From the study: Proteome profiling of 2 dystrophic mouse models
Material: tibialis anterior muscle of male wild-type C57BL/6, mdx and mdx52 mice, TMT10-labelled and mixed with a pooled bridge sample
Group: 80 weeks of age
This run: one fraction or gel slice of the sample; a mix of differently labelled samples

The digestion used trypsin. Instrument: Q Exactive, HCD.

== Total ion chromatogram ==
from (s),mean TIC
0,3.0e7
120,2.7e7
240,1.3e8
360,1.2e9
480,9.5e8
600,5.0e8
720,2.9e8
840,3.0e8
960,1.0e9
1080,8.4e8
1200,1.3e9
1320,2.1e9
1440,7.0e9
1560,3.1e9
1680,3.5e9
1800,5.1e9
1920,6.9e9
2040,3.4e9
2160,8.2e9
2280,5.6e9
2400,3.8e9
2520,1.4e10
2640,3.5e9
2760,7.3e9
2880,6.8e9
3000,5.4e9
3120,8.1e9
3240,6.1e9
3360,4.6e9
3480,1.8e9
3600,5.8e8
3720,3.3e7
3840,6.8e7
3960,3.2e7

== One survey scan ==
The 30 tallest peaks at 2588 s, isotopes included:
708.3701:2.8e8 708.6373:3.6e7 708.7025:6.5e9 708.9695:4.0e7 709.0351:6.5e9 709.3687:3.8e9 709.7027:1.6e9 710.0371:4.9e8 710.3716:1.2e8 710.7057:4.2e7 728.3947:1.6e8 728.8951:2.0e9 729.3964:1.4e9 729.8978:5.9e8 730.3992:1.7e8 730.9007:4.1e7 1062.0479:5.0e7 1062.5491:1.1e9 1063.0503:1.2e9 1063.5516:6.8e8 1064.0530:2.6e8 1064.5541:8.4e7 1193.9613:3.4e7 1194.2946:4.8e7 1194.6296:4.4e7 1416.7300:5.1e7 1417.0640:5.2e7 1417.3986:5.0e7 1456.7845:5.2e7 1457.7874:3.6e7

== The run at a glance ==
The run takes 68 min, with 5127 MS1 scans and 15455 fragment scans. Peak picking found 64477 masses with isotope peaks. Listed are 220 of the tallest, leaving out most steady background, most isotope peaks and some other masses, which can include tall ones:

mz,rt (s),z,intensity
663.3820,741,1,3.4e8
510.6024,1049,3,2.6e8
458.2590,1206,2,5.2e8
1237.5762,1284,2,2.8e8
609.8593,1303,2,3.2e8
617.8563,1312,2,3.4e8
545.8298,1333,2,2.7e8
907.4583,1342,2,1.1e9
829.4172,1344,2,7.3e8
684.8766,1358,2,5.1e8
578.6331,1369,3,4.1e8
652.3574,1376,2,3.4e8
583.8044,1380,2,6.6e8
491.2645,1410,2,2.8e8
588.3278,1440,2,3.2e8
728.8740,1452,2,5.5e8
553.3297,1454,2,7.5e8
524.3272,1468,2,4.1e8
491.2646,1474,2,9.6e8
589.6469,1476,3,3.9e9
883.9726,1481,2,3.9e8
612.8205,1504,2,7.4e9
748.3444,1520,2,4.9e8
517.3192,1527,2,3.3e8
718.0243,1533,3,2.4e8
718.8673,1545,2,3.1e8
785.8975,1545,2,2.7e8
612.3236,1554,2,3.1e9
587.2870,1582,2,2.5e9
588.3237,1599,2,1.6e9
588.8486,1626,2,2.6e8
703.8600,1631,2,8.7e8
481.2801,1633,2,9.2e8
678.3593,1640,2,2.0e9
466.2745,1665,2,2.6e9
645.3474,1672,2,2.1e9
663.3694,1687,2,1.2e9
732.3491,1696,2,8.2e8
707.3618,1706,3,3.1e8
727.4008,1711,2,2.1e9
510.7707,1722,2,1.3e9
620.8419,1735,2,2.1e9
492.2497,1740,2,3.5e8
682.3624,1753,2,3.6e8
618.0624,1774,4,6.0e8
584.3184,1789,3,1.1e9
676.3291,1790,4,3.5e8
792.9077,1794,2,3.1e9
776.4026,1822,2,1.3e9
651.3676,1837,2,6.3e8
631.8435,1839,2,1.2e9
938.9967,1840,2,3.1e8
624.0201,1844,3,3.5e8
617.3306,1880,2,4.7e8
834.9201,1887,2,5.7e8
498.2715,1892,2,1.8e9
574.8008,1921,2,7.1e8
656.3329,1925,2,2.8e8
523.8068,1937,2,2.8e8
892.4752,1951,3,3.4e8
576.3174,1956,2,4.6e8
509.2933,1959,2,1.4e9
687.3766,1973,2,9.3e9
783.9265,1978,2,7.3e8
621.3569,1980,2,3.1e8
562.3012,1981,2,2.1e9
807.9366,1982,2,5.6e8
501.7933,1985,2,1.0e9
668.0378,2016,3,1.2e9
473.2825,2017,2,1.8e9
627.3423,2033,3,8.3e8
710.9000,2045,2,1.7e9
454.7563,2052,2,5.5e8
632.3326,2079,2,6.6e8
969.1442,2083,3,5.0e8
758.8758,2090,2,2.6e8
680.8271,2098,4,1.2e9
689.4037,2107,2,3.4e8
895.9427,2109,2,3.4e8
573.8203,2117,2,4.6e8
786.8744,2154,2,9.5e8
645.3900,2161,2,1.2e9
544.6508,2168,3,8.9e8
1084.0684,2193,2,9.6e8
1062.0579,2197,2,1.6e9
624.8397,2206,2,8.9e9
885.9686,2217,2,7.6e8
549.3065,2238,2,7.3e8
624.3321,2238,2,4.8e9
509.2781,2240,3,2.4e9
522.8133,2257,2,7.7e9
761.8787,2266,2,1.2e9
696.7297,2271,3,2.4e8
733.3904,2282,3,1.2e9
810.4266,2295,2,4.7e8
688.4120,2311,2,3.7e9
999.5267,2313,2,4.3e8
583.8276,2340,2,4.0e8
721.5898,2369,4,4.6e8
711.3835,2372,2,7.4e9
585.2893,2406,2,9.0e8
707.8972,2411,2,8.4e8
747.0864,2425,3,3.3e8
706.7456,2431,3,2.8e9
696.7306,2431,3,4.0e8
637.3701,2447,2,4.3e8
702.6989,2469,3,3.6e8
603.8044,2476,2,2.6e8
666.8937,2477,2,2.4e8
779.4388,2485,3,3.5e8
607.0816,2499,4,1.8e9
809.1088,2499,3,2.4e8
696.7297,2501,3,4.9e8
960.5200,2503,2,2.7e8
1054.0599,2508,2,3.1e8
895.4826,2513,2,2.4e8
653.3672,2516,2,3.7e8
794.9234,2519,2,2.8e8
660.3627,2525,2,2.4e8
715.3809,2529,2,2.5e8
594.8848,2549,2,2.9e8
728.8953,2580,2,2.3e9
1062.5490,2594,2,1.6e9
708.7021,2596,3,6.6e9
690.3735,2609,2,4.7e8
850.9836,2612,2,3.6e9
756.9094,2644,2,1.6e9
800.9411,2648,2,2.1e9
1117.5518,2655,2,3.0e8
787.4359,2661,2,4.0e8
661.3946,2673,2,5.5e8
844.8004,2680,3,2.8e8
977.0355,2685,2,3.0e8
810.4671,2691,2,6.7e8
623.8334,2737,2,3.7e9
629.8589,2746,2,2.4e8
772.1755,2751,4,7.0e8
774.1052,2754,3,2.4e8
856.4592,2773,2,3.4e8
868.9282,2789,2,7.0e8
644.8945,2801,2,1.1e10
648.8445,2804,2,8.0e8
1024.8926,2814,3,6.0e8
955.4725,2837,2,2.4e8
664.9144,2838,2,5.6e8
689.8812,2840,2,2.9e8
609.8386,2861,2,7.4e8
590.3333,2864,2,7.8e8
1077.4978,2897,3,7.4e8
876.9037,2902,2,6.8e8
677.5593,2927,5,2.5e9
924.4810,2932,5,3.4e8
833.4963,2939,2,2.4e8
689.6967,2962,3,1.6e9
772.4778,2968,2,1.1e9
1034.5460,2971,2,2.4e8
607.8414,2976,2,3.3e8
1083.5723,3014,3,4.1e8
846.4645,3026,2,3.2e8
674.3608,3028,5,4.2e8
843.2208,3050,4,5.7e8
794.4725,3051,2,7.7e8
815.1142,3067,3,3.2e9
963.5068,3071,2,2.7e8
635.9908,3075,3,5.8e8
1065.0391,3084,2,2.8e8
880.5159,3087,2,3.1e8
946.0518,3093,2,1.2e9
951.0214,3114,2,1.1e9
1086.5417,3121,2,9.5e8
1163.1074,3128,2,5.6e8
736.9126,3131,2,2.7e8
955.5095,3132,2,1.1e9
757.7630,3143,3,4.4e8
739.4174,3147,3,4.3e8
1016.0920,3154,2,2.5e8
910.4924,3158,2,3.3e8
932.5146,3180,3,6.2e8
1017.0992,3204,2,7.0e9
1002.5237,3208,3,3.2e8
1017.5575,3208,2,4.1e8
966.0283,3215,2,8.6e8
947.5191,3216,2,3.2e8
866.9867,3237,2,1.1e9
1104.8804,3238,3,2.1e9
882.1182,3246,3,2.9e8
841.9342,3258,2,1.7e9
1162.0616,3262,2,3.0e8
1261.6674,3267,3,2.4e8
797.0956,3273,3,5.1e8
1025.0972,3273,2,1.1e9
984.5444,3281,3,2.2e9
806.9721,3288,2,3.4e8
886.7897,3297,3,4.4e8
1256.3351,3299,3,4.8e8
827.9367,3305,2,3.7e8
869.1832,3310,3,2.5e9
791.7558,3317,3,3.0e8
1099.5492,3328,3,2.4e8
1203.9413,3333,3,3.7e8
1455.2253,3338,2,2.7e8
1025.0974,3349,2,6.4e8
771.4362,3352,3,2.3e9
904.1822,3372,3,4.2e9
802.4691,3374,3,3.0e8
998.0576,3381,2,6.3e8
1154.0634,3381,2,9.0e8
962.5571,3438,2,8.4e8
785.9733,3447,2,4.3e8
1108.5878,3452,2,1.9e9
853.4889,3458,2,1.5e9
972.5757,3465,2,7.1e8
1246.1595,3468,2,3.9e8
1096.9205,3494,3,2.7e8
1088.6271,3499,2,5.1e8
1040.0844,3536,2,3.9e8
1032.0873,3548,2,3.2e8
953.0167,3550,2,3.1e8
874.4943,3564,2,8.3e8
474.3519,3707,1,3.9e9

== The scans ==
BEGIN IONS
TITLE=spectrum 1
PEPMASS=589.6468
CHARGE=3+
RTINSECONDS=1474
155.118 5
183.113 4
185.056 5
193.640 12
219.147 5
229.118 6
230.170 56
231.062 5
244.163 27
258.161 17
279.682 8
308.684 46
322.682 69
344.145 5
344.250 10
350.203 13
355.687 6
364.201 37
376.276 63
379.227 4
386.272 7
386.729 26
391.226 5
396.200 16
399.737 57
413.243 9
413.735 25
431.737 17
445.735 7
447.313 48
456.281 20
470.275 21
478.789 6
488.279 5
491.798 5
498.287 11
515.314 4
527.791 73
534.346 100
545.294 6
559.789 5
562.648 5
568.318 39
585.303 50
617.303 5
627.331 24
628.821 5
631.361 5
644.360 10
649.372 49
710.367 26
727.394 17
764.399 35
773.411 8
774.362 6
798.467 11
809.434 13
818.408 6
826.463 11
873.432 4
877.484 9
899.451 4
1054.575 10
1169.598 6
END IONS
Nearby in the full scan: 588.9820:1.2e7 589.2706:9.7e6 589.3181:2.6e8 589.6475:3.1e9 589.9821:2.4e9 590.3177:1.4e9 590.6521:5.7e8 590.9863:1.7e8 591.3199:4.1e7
Peak assignments:
376.276	y1
447.313	y2
534.346	y3
649.372	y4
764.399	y5
877.484	y6
386.272	b1
193.640	b1^2
515.314	b2
258.161	b2^2
644.360	b3
322.682	b3^2
396.200	b4^2
445.735	b5^2
559.789	b7^2
617.303	b8^2
631.361	y4-H2O
498.287	b2-NH3
627.331	b3-NH3
727.394	b4-CH4SO
774.362	b4-NH3
826.463	b5-CH4SO
873.432	b5-NH3
1054.575	b7-CH4SO
1169.598	b8-CH4SO
568.318	prec-CH4SO^3
229.118	internal LD
231.062	internal DD
344.145	internal LDD
230.170	whole tag
Peptide matches:
1. (tmt)-REEM(ox)VLDDSAK(tmt) (prob. 90%)
From: Sarcoplasmic/endoplasmic reticulum calcium ATPase 1 (Atp2a1, Q8R429)

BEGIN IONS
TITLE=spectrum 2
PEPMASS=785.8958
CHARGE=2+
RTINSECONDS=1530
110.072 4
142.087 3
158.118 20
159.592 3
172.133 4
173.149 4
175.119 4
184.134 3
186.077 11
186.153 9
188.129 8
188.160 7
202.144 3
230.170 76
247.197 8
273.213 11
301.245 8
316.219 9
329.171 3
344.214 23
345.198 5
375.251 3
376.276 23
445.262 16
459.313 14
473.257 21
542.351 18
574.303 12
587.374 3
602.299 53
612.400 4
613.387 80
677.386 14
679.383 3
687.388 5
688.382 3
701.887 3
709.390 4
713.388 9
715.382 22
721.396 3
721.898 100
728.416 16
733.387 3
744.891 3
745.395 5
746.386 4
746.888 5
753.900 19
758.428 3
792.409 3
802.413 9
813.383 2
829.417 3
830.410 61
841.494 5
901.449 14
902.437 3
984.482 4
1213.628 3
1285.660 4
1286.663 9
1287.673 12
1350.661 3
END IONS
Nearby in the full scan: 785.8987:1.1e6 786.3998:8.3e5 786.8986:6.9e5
Peak assignments:
376.276	y1
344.214	b1
473.257	b2
602.299	b3
715.382	b4
830.410	b5
901.449	b6
459.313	y2-CH4SO
677.386	y4-CH4SO
792.409	y5-CH4SO
813.383	b5-NH3
984.482	b7-CH4SO
316.219	a1
445.262	a2
574.303	a3
687.388	a4
802.413	a5
753.900	prec-CH4SO^2
230.170	whole tag
Peptide matches:
1. (tmt)-NEELDAM(ox)M(ox)K(tmt) (prob. 99%)
From: Myosin regulatory light chain 11 (Myl11, P97457)

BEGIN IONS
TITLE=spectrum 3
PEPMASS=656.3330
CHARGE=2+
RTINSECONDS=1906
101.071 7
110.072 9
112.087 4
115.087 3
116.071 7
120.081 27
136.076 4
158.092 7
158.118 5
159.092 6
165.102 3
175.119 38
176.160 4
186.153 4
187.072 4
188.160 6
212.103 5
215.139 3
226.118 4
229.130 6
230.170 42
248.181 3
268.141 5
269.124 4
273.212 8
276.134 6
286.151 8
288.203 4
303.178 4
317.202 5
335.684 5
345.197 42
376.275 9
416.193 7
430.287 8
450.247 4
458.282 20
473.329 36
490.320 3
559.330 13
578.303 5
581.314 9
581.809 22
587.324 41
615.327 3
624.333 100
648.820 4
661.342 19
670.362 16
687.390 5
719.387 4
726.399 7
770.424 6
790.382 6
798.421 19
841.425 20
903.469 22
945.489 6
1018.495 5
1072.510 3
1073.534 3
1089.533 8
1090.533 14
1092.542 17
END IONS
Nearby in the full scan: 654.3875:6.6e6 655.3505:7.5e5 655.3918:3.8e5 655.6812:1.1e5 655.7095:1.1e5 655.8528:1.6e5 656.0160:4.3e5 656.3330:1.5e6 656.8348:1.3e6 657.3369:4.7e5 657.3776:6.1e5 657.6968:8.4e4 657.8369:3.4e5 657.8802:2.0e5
Peak assignments:
175.119	y1
303.178	y2
450.247	y3
578.303	y4
345.197	b1
458.282	b2
587.324	b3
158.092	y1-NH3
286.151	y2-NH3
661.342	y5-CH4SO
790.382	y6-CH4SO
903.469	y7-CH4SO
670.362	b4-CH4SO
798.421	b5-CH4SO
945.489	b6-CH4SO
317.202	a1
430.287	a2
559.330	a3
624.333	prec-CH4SO^2
101.071	imm(Q)
112.087	imm(R-NH3)
120.081	imm(F)
230.170	whole tag
Peptide matches:
1. (tmt)-DLEM(ox)QFQR (prob. 99%)
From: Carnitine O-palmitoyltransferase 1, muscle isoform (Cpt1b, Q924X2)

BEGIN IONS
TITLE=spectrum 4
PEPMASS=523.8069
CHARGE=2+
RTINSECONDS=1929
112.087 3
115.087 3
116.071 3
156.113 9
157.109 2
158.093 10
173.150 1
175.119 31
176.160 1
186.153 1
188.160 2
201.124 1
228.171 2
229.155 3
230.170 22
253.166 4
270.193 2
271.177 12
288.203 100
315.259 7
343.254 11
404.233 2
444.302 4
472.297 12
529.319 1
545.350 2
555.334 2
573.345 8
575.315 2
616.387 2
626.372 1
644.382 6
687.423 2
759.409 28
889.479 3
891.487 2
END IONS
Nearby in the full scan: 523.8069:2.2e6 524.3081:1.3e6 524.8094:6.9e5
Peak assignments:
175.119	y1
288.203	y2
575.315	y5
343.254	b1
472.297	b2
573.345	b3
644.382	b4
759.409	b5
157.109	y1-H2O
158.093	y1-NH3
270.193	y2-H2O
271.177	y2-NH3
555.334	b3-H2O
626.372	b4-H2O
315.259	a1
444.302	a2
545.350	a3
616.387	a4
112.087	imm(R-NH3)
230.170	whole tag
Peptide matches:
1. (tmt)-LETADLR (prob. 99%)
From: Laminin subunit alpha-2 (Lama2, Q60675)

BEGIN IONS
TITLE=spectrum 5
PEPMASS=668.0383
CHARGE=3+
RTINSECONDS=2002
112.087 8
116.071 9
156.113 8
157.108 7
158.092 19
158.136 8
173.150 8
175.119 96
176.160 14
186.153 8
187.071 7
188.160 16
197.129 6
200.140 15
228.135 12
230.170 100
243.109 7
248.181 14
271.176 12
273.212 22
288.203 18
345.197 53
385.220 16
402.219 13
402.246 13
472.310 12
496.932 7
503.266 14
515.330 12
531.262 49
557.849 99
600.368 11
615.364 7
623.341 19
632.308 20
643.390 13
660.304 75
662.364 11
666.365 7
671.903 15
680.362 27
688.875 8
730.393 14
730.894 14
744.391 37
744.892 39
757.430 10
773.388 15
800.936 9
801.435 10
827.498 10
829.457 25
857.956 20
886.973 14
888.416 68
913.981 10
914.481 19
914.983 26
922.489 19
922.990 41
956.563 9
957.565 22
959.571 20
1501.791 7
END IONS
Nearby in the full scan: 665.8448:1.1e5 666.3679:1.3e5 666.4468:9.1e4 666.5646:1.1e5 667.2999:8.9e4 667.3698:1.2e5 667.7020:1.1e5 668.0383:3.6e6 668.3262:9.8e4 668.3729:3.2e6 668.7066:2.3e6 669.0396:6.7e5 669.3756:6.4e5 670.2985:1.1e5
Peak assignments:
175.119	y1
288.203	y2
402.246	y3
515.330	y4
643.390	y5
757.430	y6
557.849	y7^2
615.364	y8^2
671.903	y9^2
829.457	y12^2
345.197	b1
402.219	b2
531.262	b3
660.304	b4
773.388	b5
888.416	b6
623.341	b7^2
680.362	b8^2
744.391	b9^2
800.936	b10^2
857.956	b11^2
157.108	y1-H2O
158.092	y1-NH3
271.176	y2-NH3
385.220	y3-NH3
503.266	a3
632.308	a4
662.364	prec-NH3^3
187.071	internal GE
200.140	internal IN-CO
228.135	internal IN
243.109	internal NQ
472.310	internal K(tmt)N
600.368	internal K(tmt)NQ
112.087	imm(R-NH3)
230.170	whole tag
744.892	b9^2 M+1
801.435	b10^2 M+1
Peptide matches:
1. (tmt)-DGEEIDK(tmt)NQINIR (prob. 99%)
From: Myosin-binding protein C, slow-type (Mybpc1, Q6P6L5)

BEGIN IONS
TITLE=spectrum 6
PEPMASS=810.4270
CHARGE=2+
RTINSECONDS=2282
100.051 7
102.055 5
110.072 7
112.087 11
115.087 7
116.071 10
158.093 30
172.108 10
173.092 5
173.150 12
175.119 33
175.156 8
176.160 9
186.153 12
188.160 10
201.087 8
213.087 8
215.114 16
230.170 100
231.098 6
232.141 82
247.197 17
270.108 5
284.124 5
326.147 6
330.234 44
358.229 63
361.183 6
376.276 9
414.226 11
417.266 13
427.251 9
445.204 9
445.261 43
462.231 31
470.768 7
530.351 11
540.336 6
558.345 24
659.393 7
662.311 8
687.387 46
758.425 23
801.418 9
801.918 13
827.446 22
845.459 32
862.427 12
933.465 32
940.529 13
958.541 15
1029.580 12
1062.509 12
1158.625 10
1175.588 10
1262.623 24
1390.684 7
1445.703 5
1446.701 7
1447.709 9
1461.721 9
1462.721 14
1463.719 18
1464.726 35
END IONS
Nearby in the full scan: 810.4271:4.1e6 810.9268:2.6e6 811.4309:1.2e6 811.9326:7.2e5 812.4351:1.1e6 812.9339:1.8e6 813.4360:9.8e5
Peak assignments:
175.119	y1
232.141	y2
361.183	y3
462.231	y4
662.311	y6
862.427	y8
933.465	y9
1062.509	y10
1175.588	y11
1262.623	y12
358.229	b1
445.261	b2
558.345	b3
687.387	b4
758.425	b5
845.459	b6
958.541	b7
1029.580	b8
1158.625	b9
158.093	y1-NH3
215.114	y2-NH3
445.204	y4-NH3
427.251	b2-H2O
540.336	b3-H2O
827.446	b6-H2O
940.529	b7-H2O
330.234	a1
417.266	a2
530.351	a3
659.393	a4
801.418	prec-H2O^2
801.918	prec-NH3^2
173.092	internal EA-CO
201.087	internal EA
213.087	internal ET-H2O
231.098	internal ET
102.055	imm(E)
112.087	imm(R-NH3)
230.170	whole tag
Peptide matches:
1. (tmt)-QSLEASLAETEGR (prob. 99%)
From: Keratin, type I cytoskeletal 10 (KRT10, P13645, Homo sapiens) (or a close relative), a common contaminant

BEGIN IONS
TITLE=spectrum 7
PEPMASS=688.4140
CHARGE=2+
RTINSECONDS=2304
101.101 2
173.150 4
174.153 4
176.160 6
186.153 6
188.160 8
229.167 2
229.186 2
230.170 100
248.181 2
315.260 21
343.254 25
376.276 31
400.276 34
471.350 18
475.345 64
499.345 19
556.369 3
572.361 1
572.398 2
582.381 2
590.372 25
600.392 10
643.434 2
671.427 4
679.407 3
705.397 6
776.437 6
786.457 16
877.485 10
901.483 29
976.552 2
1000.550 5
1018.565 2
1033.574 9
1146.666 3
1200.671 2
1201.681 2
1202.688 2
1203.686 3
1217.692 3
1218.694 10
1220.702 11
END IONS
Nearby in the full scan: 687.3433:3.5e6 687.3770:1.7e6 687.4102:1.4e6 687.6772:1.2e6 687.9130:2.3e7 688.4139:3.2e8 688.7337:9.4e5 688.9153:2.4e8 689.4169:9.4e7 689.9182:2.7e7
Peak assignments:
376.276	y1
475.345	y2
590.372	y3
705.397	y4
776.437	y5
877.485	y6
976.552	y7
1033.574	y8
343.254	b1
400.276	b2
499.345	b3
600.392	b4
671.427	b5
786.457	b6
901.483	b7
1000.550	b8
572.361	y3-H2O
582.381	b4-H2O
315.260	a1
471.350	a3
572.398	a4
643.434	a5
679.407	prec-H2O^2
230.170	whole tag
Peptide matches:
1. (tmt)-LGVTADDVK(tmt) (prob. 99%)
From: Malate dehydrogenase, cytoplasmic (Mdh1, P14152)

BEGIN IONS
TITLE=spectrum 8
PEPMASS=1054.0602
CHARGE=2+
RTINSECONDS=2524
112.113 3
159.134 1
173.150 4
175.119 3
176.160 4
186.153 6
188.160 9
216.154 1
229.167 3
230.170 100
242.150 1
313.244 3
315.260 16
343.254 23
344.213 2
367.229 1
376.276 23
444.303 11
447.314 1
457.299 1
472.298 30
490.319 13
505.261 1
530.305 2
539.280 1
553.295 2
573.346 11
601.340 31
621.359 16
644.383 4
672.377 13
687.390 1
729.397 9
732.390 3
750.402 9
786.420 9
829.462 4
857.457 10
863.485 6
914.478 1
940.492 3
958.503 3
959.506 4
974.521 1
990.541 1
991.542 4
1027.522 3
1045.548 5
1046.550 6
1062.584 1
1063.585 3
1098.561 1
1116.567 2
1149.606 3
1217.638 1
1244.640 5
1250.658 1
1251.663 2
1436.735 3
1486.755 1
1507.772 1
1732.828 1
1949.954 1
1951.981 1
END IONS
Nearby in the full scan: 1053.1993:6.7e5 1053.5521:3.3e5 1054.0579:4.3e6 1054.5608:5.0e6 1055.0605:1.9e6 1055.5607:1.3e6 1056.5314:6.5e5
Peak assignments:
376.276	y1
490.319	y2
621.359	y3
750.402	y4
863.485	y5
991.542	y6
1062.584	y7
1149.606	y8
1250.658	y9
343.254	b1
472.298	b2
601.340	b3
672.377	b4
729.397	b5
786.420	b6
857.457	b7
958.503	b8
1116.567	b10
1244.640	b11
1486.755	b13
732.390	y4-H2O
974.521	y6-NH3
940.492	b8-H2O
1027.522	b9-H2O
1098.561	b10-H2O
315.260	a1
444.303	a2
573.346	a3
644.383	a4
829.462	a7
242.150	internal QI
230.170	whole tag
959.506	b8 M+1
1251.663	y9 M+1
Peptide matches:
1. (tmt)-LEEAGGATSAQIEMNK(tmt) (prob. 99%)
From: Myosin-4 (Myh4, Q5SX39) (or a close relative)

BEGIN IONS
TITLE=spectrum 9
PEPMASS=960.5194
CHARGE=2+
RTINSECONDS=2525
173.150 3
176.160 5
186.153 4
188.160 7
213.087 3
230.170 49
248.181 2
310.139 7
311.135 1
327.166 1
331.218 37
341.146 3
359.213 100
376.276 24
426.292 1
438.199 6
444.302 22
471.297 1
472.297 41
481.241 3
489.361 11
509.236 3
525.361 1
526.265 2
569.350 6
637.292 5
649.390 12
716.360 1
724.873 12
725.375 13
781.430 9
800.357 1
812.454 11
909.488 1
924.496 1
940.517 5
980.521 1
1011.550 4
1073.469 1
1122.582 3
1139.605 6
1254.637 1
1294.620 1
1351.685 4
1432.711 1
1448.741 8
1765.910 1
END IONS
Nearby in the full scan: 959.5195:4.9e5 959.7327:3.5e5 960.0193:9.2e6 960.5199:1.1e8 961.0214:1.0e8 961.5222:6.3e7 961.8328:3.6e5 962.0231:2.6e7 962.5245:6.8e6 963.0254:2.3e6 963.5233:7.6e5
Peak assignments:
376.276	y1
489.361	y2
649.390	y3
812.454	y4
940.517	y5
1011.550	y6
1139.605	y7
1254.637	y8
1351.685	y9
1448.741	y10
724.873	y10^2
359.213	b1
472.297	b2
569.350	b3
781.430	b5
909.488	b6
980.521	b7
1122.582	y7-NH3
716.360	y10-NH3^2
331.218	a1
444.302	a2
213.087	internal PD
310.139	internal PPD
341.146	internal PDQ
438.199	internal PPDQ
509.236	internal PPDQA
637.292	internal PPDQAQ
230.170	whole tag
725.375	y10^2 M+1
Peptide matches:
1. (tmt)-ELPPDQAQYC(cam)IK(tmt) (prob. 99%)
From: Alpha-actinin-2 (Actn2, Q9JI91)

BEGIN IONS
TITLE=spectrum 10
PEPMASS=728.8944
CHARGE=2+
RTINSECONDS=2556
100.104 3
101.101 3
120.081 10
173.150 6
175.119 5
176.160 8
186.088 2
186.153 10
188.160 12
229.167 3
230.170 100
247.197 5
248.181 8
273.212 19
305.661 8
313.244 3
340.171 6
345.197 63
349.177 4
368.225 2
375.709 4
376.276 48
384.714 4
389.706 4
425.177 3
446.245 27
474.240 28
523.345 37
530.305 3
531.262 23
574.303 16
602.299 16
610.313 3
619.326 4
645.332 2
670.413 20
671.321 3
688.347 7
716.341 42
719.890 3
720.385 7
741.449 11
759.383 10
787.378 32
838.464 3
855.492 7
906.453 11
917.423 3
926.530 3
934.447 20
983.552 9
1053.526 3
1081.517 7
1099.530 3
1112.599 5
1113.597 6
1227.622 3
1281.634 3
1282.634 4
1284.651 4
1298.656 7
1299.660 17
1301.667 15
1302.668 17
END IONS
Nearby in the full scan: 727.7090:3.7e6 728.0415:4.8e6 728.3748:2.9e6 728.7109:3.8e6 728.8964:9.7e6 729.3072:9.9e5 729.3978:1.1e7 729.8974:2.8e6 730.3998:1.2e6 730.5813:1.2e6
Peak assignments:
376.276	y1
523.345	y2
670.413	y3
741.449	y4
855.492	y5
926.530	y6
983.552	y7
1112.599	y8
345.197	b1
474.240	b2
531.262	b3
602.299	b4
716.341	b5
787.378	b6
934.447	b7
1081.517	b8
838.464	y5-NH3
917.423	b7-NH3
446.245	a2
574.303	a4
688.347	a5
759.383	a6
906.453	a7
1053.526	a8
719.890	prec-H2O^2
720.385	prec-NH3^2
186.088	internal AN
120.081	imm(F)
230.170	whole tag
1113.597	y8 M+1
Peptide matches:
1. (tmt)-DEGANAFFK(tmt) (prob. 99%)
From: ADP/ATP translocase 1 (Slc25a4, P48962)

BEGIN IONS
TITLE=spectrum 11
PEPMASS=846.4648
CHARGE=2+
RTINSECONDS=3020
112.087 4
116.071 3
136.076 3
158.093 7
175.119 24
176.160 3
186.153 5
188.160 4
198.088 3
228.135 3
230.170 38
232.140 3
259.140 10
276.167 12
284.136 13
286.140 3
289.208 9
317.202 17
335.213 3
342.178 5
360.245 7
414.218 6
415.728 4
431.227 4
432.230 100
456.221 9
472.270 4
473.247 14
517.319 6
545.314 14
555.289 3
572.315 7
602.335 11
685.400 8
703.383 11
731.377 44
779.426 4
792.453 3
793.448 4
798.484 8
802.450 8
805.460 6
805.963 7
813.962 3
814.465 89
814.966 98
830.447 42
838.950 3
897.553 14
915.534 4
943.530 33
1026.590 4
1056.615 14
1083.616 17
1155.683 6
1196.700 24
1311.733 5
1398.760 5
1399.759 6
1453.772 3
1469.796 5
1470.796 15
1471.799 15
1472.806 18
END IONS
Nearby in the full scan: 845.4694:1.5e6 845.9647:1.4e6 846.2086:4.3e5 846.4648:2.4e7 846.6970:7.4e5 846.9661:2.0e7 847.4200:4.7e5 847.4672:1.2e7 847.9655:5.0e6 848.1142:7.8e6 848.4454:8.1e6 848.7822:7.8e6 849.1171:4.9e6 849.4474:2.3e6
Peak assignments:
175.119	y1
276.167	y2
317.202	b1
432.230	b2
545.314	b3
602.335	b4
731.377	b5
830.447	b6
943.530	b7
1056.615	b8
1155.683	b9
158.093	y1-NH3
259.140	y2-NH3
473.247	y5-CH4SO
572.315	y6-CH4SO
685.400	y7-CH4SO
798.484	y8-CH4SO
897.553	y9-CH4SO
472.270	y9-H2O^2
1026.590	y10-CH4SO
1083.616	y11-CH4SO
1196.700	y12-CH4SO
1311.733	y13-CH4SO
414.218	b2-H2O
1398.760	b12-H2O
289.208	a1
517.319	a3
703.383	a5
802.450	a6
915.534	a7
814.465	prec-CH4SO^2
286.140	internal DIG
112.087	imm(R-NH3)
230.170	whole tag
814.966	prec-CH4SO^2 M+1
1399.759	b12-H2O M+1
Peptide matches:
1. (tmt)-SDIGEVILVGGM(ox)TR (prob. 99%)
From: Stress-70 protein, mitochondrial (Hspa9, P38647)

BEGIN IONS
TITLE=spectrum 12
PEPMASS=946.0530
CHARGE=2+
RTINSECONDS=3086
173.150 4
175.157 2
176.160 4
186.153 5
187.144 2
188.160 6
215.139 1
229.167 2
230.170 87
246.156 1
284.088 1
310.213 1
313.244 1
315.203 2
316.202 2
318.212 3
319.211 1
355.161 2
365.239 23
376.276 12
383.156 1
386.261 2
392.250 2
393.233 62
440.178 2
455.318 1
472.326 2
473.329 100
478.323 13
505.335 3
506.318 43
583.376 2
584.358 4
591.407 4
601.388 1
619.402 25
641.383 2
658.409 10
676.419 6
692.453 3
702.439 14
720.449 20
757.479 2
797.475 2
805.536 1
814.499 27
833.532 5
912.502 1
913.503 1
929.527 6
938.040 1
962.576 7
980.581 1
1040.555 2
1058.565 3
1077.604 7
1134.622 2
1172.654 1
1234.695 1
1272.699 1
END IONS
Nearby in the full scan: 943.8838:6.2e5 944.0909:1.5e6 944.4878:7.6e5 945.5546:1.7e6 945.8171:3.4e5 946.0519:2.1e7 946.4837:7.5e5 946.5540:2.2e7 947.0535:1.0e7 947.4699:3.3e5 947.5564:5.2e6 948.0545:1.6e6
Peak assignments:
376.276	y1
473.329	y2
601.388	y3
658.409	y4
757.479	y5
814.499	y6
929.527	y7
1058.565	y8
1272.699	y10
393.233	b1
506.318	b2
619.402	b3
720.449	b4
833.532	b5
962.576	b6
1077.604	b7
1134.622	b8
455.318	y2-H2O
583.376	y3-H2O
584.358	y3-NH3
641.383	y4-NH3
797.475	y6-NH3
912.502	y7-NH3
1040.555	y8-H2O
702.439	b4-H2O
365.239	a1
478.323	a2
591.407	a3
692.453	a4
805.536	a5
187.144	internal LT-CO
215.139	internal LT
230.170	whole tag
913.503	y7-NH3 M+1
Peptide matches:
1. (tmt)-YILTIEN(deam)GVGQPK(tmt) (prob. 99%)
From: Titin (Ttn, A2ASS6)

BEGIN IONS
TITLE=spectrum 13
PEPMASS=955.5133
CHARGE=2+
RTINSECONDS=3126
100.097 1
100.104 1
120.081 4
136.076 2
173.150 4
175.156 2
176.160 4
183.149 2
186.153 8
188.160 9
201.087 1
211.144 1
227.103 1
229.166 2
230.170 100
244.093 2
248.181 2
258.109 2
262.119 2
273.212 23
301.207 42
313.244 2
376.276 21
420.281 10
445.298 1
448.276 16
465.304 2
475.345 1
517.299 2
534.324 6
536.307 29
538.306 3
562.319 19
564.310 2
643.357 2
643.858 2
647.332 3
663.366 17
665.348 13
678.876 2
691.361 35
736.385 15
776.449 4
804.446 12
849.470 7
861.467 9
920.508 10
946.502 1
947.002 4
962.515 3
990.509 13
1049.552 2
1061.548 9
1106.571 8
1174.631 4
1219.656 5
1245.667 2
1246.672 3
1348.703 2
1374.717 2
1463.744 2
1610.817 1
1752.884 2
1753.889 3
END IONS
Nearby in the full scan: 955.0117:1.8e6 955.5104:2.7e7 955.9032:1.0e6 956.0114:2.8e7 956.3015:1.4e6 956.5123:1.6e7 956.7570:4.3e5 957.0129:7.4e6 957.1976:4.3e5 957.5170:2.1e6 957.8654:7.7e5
Peak assignments:
376.276	y1
536.307	y2
665.348	y3
736.385	y4
849.470	y5
920.508	y6
1049.552	y7
1106.571	y8
1219.656	y9
1348.703	y10
301.207	b1
448.276	b2
562.319	b3
691.361	b4
804.446	b5
861.467	b6
990.509	b7
1061.548	b8
1174.631	b9
1245.667	b10
1374.717	b11
273.212	a1
420.281	a2
534.324	a3
663.366	a4
776.449	a5
962.515	a7
946.502	prec-H2O^2
947.002	prec-NH3^2
201.087	internal EA
244.093	internal NE
258.109	internal GEA
262.119	internal FN
120.081	imm(F)
230.170	whole tag
1246.672	b10 M+1
Peptide matches:
1. (tmt)-AFNELGEALAEC(cam)K(tmt) (prob. 99%)
From: Myosin-binding protein C, fast-type (Mybpc2, Q5XKE0)

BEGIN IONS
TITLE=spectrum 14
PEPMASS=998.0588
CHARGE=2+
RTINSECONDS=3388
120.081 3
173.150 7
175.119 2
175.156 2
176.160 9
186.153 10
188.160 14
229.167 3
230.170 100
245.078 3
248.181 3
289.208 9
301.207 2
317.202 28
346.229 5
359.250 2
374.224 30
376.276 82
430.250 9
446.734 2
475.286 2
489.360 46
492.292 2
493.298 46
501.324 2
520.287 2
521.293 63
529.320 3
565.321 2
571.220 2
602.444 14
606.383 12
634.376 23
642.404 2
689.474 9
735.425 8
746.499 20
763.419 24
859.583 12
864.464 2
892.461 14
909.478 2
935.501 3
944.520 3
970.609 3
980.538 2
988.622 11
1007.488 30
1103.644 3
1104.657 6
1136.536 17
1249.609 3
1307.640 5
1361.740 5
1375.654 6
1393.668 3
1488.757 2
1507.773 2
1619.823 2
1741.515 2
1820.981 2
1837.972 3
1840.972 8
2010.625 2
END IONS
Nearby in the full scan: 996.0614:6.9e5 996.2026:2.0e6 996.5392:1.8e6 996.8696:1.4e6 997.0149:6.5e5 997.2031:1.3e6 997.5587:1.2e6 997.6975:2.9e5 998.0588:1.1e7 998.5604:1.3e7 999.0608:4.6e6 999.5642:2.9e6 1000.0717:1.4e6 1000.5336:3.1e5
Peak assignments:
376.276	y1
489.360	y2
602.444	y3
689.474	y4
746.499	y5
859.583	y6
988.622	y7
1103.644	y8
1361.740	y10
317.202	b1
374.224	b2
521.293	b3
634.376	b4
763.419	b5
892.461	b6
1007.488	b7
1136.536	b8
1249.609	b9
1393.668	b11
1619.823	b13
359.250	y1-NH3
970.609	y7-H2O
1375.654	b11-H2O
289.208	a1
346.229	a2
493.298	a3
606.383	a4
735.425	a5
864.464	a6
245.078	internal ED
120.081	imm(F)
230.170	whole tag
Peptide matches:
1. (tmt)-SGFIEEDELGSILK(tmt) (prob. 99%)
From: Parvalbumin alpha (Pvalb, P32848)

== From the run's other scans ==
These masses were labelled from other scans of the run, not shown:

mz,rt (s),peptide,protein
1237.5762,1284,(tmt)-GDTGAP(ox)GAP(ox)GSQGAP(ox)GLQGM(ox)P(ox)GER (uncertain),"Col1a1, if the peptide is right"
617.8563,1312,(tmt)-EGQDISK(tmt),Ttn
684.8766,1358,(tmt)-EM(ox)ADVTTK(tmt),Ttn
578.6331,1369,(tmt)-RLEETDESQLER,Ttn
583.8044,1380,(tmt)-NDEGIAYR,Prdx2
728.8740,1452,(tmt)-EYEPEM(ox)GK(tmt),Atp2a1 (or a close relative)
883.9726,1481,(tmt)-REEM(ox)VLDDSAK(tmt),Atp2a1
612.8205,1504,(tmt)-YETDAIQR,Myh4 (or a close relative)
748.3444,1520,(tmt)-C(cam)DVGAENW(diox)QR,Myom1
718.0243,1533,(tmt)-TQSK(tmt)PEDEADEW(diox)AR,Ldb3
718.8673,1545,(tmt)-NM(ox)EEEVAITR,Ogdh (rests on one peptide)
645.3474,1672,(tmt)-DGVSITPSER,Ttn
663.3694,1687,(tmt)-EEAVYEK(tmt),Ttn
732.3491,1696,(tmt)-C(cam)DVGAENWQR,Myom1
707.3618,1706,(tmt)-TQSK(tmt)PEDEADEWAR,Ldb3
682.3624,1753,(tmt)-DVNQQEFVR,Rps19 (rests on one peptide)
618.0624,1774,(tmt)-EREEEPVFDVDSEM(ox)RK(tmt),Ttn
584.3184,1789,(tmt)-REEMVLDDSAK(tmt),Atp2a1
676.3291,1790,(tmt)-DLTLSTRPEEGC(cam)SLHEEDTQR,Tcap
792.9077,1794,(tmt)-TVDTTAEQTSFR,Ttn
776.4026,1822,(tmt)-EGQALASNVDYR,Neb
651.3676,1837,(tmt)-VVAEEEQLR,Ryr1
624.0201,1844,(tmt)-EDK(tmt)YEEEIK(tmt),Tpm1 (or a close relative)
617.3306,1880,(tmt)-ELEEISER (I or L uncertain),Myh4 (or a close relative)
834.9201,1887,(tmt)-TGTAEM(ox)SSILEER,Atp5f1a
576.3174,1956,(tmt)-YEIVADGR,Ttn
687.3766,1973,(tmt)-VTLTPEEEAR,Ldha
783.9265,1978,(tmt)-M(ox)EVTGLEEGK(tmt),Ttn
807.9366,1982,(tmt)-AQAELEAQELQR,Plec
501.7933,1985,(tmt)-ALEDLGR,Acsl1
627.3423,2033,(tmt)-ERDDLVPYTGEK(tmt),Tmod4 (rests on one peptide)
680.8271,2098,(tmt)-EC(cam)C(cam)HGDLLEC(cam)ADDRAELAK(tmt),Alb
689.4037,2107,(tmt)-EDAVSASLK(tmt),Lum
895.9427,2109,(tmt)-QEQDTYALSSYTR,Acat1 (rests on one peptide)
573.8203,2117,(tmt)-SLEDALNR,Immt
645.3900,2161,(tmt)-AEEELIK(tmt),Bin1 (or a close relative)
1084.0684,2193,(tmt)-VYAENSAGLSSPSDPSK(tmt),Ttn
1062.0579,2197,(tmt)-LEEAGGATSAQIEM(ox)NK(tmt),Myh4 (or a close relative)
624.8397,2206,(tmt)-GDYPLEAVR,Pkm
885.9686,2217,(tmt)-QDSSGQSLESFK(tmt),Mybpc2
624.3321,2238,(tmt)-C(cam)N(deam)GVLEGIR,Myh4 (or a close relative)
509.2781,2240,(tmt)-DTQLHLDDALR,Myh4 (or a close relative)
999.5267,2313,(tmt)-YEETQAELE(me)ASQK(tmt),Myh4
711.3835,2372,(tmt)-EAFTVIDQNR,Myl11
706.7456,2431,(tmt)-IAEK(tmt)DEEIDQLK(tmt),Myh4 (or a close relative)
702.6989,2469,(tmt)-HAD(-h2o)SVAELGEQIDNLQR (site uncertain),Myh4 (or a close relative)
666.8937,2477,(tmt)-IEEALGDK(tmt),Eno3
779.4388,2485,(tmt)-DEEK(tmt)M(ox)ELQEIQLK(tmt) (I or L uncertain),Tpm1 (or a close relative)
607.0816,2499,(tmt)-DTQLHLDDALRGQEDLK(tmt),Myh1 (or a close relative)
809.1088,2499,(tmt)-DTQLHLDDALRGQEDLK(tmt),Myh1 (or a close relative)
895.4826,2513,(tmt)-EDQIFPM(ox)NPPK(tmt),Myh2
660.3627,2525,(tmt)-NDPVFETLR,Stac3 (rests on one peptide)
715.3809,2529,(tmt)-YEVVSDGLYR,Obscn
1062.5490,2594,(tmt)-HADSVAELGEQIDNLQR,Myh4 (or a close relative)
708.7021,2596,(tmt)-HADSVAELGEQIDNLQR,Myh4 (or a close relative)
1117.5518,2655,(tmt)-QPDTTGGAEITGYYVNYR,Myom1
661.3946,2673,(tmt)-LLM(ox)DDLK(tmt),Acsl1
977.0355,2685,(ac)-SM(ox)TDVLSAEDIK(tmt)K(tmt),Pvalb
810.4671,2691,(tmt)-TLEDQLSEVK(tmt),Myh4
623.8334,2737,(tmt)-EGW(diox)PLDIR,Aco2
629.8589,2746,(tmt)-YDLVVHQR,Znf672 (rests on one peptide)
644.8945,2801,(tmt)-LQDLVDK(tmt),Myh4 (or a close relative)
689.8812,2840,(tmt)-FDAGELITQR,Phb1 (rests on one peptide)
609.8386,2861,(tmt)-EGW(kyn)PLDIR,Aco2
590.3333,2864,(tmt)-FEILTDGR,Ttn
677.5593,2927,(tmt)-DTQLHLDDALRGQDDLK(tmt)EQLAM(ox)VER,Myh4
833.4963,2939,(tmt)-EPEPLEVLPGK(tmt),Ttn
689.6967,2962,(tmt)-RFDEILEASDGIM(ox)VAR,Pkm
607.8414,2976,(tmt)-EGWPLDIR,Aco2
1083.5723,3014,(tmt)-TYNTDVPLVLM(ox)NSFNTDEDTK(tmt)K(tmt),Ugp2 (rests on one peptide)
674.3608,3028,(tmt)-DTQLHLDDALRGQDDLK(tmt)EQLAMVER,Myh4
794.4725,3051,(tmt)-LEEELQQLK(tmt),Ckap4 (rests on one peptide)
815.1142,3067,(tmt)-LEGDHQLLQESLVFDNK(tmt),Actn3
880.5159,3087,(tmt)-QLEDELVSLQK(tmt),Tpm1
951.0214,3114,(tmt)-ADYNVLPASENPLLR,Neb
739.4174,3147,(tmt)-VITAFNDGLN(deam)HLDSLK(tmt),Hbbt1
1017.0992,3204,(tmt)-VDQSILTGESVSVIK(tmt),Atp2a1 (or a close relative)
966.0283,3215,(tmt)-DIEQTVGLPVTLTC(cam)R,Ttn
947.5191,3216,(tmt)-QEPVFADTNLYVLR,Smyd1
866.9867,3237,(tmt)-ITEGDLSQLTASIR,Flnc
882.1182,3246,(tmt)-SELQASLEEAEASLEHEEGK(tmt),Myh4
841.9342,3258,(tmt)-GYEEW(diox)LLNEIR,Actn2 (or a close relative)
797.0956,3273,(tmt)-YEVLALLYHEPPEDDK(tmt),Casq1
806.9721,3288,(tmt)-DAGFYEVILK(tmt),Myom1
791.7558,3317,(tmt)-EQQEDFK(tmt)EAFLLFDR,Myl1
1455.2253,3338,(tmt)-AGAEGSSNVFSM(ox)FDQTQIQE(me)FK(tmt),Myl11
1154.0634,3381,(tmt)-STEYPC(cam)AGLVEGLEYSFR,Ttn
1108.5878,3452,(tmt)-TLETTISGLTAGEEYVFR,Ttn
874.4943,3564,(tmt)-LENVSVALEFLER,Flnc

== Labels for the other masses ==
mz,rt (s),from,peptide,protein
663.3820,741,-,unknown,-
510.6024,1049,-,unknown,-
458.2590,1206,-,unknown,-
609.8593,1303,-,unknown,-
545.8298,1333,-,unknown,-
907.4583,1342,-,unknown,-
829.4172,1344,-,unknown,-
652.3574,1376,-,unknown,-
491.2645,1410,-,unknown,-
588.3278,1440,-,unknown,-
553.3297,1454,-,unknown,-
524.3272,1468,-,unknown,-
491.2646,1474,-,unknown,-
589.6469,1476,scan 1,(tmt)-REEM(ox)VLDDSAK(tmt),Atp2a1
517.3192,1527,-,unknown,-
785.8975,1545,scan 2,(tmt)-NEELDAM(ox)M(ox)K(tmt),Myl11
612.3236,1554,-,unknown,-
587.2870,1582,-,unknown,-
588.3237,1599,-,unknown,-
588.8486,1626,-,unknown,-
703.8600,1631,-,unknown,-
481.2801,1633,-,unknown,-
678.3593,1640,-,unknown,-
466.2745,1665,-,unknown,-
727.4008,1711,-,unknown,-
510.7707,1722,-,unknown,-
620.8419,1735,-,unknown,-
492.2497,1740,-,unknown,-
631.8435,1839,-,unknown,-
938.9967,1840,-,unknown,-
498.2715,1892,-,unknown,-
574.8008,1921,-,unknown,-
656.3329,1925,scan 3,(tmt)-DLEM(ox)QFQR,Cpt1b
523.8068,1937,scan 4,(tmt)-LETADLR,Lama2
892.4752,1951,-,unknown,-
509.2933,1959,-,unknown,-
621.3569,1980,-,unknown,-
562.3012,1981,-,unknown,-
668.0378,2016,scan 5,(tmt)-DGEEIDK(tmt)NQINIR,Mybpc1
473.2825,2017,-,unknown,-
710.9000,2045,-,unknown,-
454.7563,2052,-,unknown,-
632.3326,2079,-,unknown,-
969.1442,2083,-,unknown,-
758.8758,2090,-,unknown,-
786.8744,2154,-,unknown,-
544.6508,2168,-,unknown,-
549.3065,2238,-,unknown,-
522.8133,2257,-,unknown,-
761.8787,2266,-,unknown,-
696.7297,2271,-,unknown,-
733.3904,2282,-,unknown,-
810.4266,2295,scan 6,(tmt)-QSLEASLAETEGR,"KRT10 of Homo sapiens (or a close relative), a contaminant"
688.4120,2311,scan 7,(tmt)-LGVTADDVK(tmt),Mdh1
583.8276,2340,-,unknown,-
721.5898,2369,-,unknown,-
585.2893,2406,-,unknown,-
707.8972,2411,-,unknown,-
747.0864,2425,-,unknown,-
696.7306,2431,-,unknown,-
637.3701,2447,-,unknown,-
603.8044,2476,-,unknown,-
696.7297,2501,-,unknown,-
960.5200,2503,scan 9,(tmt)-ELPPDQAQYC(cam)IK(tmt),Actn2
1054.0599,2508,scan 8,(tmt)-LEEAGGATSAQIEMNK(tmt),Myh4 (or a close relative)
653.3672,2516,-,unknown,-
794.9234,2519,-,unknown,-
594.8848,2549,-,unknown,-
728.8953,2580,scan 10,(tmt)-DEGANAFFK(tmt),Slc25a4
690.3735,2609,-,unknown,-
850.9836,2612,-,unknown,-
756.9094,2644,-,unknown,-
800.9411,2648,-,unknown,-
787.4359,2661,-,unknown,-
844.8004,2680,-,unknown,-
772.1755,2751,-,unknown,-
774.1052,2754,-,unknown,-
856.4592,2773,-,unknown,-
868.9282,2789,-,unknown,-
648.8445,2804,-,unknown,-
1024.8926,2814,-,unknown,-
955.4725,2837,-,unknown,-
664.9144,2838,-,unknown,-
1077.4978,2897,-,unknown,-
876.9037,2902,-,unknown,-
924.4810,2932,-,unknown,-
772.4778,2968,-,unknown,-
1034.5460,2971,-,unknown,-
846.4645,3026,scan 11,(tmt)-SDIGEVILVGGM(ox)TR,Hspa9
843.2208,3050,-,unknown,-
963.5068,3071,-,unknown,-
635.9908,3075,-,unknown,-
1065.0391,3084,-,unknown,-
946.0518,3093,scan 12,(tmt)-YILTIEN(deam)GVGQPK(tmt),Ttn
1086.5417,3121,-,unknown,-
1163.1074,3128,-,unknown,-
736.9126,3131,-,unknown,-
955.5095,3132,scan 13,(tmt)-AFNELGEALAEC(cam)K(tmt),Mybpc2
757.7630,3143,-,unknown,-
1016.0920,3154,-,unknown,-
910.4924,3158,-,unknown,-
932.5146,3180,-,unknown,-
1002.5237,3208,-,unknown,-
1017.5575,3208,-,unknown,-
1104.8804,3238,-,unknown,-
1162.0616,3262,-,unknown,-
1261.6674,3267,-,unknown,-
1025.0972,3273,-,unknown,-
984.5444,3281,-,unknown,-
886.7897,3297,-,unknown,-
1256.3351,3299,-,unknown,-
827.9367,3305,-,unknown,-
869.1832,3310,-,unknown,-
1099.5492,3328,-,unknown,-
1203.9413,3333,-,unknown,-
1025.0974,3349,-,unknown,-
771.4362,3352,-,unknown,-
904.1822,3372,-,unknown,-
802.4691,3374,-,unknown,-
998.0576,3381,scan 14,(tmt)-SGFIEEDELGSILK(tmt),Pvalb
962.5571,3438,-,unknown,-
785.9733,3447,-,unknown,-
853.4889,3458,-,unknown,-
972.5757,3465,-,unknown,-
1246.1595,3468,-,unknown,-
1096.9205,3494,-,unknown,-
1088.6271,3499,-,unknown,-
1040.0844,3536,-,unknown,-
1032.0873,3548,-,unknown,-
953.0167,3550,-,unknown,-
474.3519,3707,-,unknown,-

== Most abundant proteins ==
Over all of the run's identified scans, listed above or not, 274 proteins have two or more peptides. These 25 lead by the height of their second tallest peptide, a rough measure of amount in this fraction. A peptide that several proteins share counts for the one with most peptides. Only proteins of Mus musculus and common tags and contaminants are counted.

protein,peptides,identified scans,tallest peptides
"Myosin-4 (Myh4, Q5SX39)",92,208,1.1e10 7.4e9 6.6e9
"Sarcoplasmic/endoplasmic reticulum calcium ATPase 1 (Atp2a1, Q8R429)",23,52,7.0e9 3.9e9 5.5e8
"Titin (Ttn, A2ASS6)",214,267,3.1e9 2.1e9 1.9e9
"Pyruvate kinase PKM (Pkm, P52480)",10,25,8.9e9 1.6e9 1.5e8
"Actin, alpha skeletal muscle (Acta1, P68134)",15,24,1.4e9 1.2e9 1.0e9
"Nebulin (Neb, A0A571BF58)",52,65,1.3e9 1.1e9 1.1e8
"Filamin-C (Flnc, Q8VHX6)",13,14,1.1e9 8.3e8 1.4e8
"Myosin-binding protein C, fast-type (Mybpc2, Q5XKE0)",17,22,1.1e9 7.6e8 3.9e7
"Long-chain-fatty-acid--CoA ligase 1 (Acsl1, P41216)",4,7,1.0e9 5.5e8 4.8e7
"Tropomyosin alpha-1 chain (Tpm1, P58771)",26,38,3.5e8 3.5e8 3.1e8
"Myomesin-1 (Myom1, Q62234)",14,21,8.2e8 3.4e8 3.0e8
"Parvalbumin alpha (Pvalb, P32848)",7,8,6.3e8 3.0e8 5.7e7
"Myosin regulatory light chain 11 (Myl11, P97457)",14,36,7.4e9 2.7e8 2.7e8
"Alpha-actinin-2 (Actn2, Q9JI91)",10,17,1.7e9 2.7e8 5.5e7
"Myosin light chain 1/3, skeletal muscle isoform (Myl1, P05977)",9,15,3.0e8 2.1e8 6.0e7
"Creatine kinase M-type (Ckm, P07310)",8,15,3.4e8 2.1e8 1.6e8
"Tropomyosin beta chain (Tpm2, P58774)",10,12,7.1e8 1.8e8 8.0e7
"Plectin (Plec, Q9QXS1)",25,27,5.6e8 1.6e8 1.5e8
"Fructose-bisphosphate aldolase A (Aldoa, P05064)",9,16,6.1e9 1.6e8 5.2e7
"Gelsolin (Gsn, P13020)",2,4,1.9e8 1.5e8
"Troponin I, fast skeletal muscle (Tnni2, P13412)",4,11,1.6e8 1.4e8 2.7e7
"Calsequestrin-1 (Casq1, O09165)",6,10,5.1e8 1.2e8 6.6e7
"Myosin-9 (Myh9, Q8VDD5)",3,4,1.5e8 1.2e8 5.6e7
"Alpha-actinin-3 (Actn3, O88990)",24,35,3.2e9 1.1e8 2.8e7
"Ryanodine receptor 1 (Ryr1, E9PZQ0)",17,25,6.3e8 1.1e8 4.1e7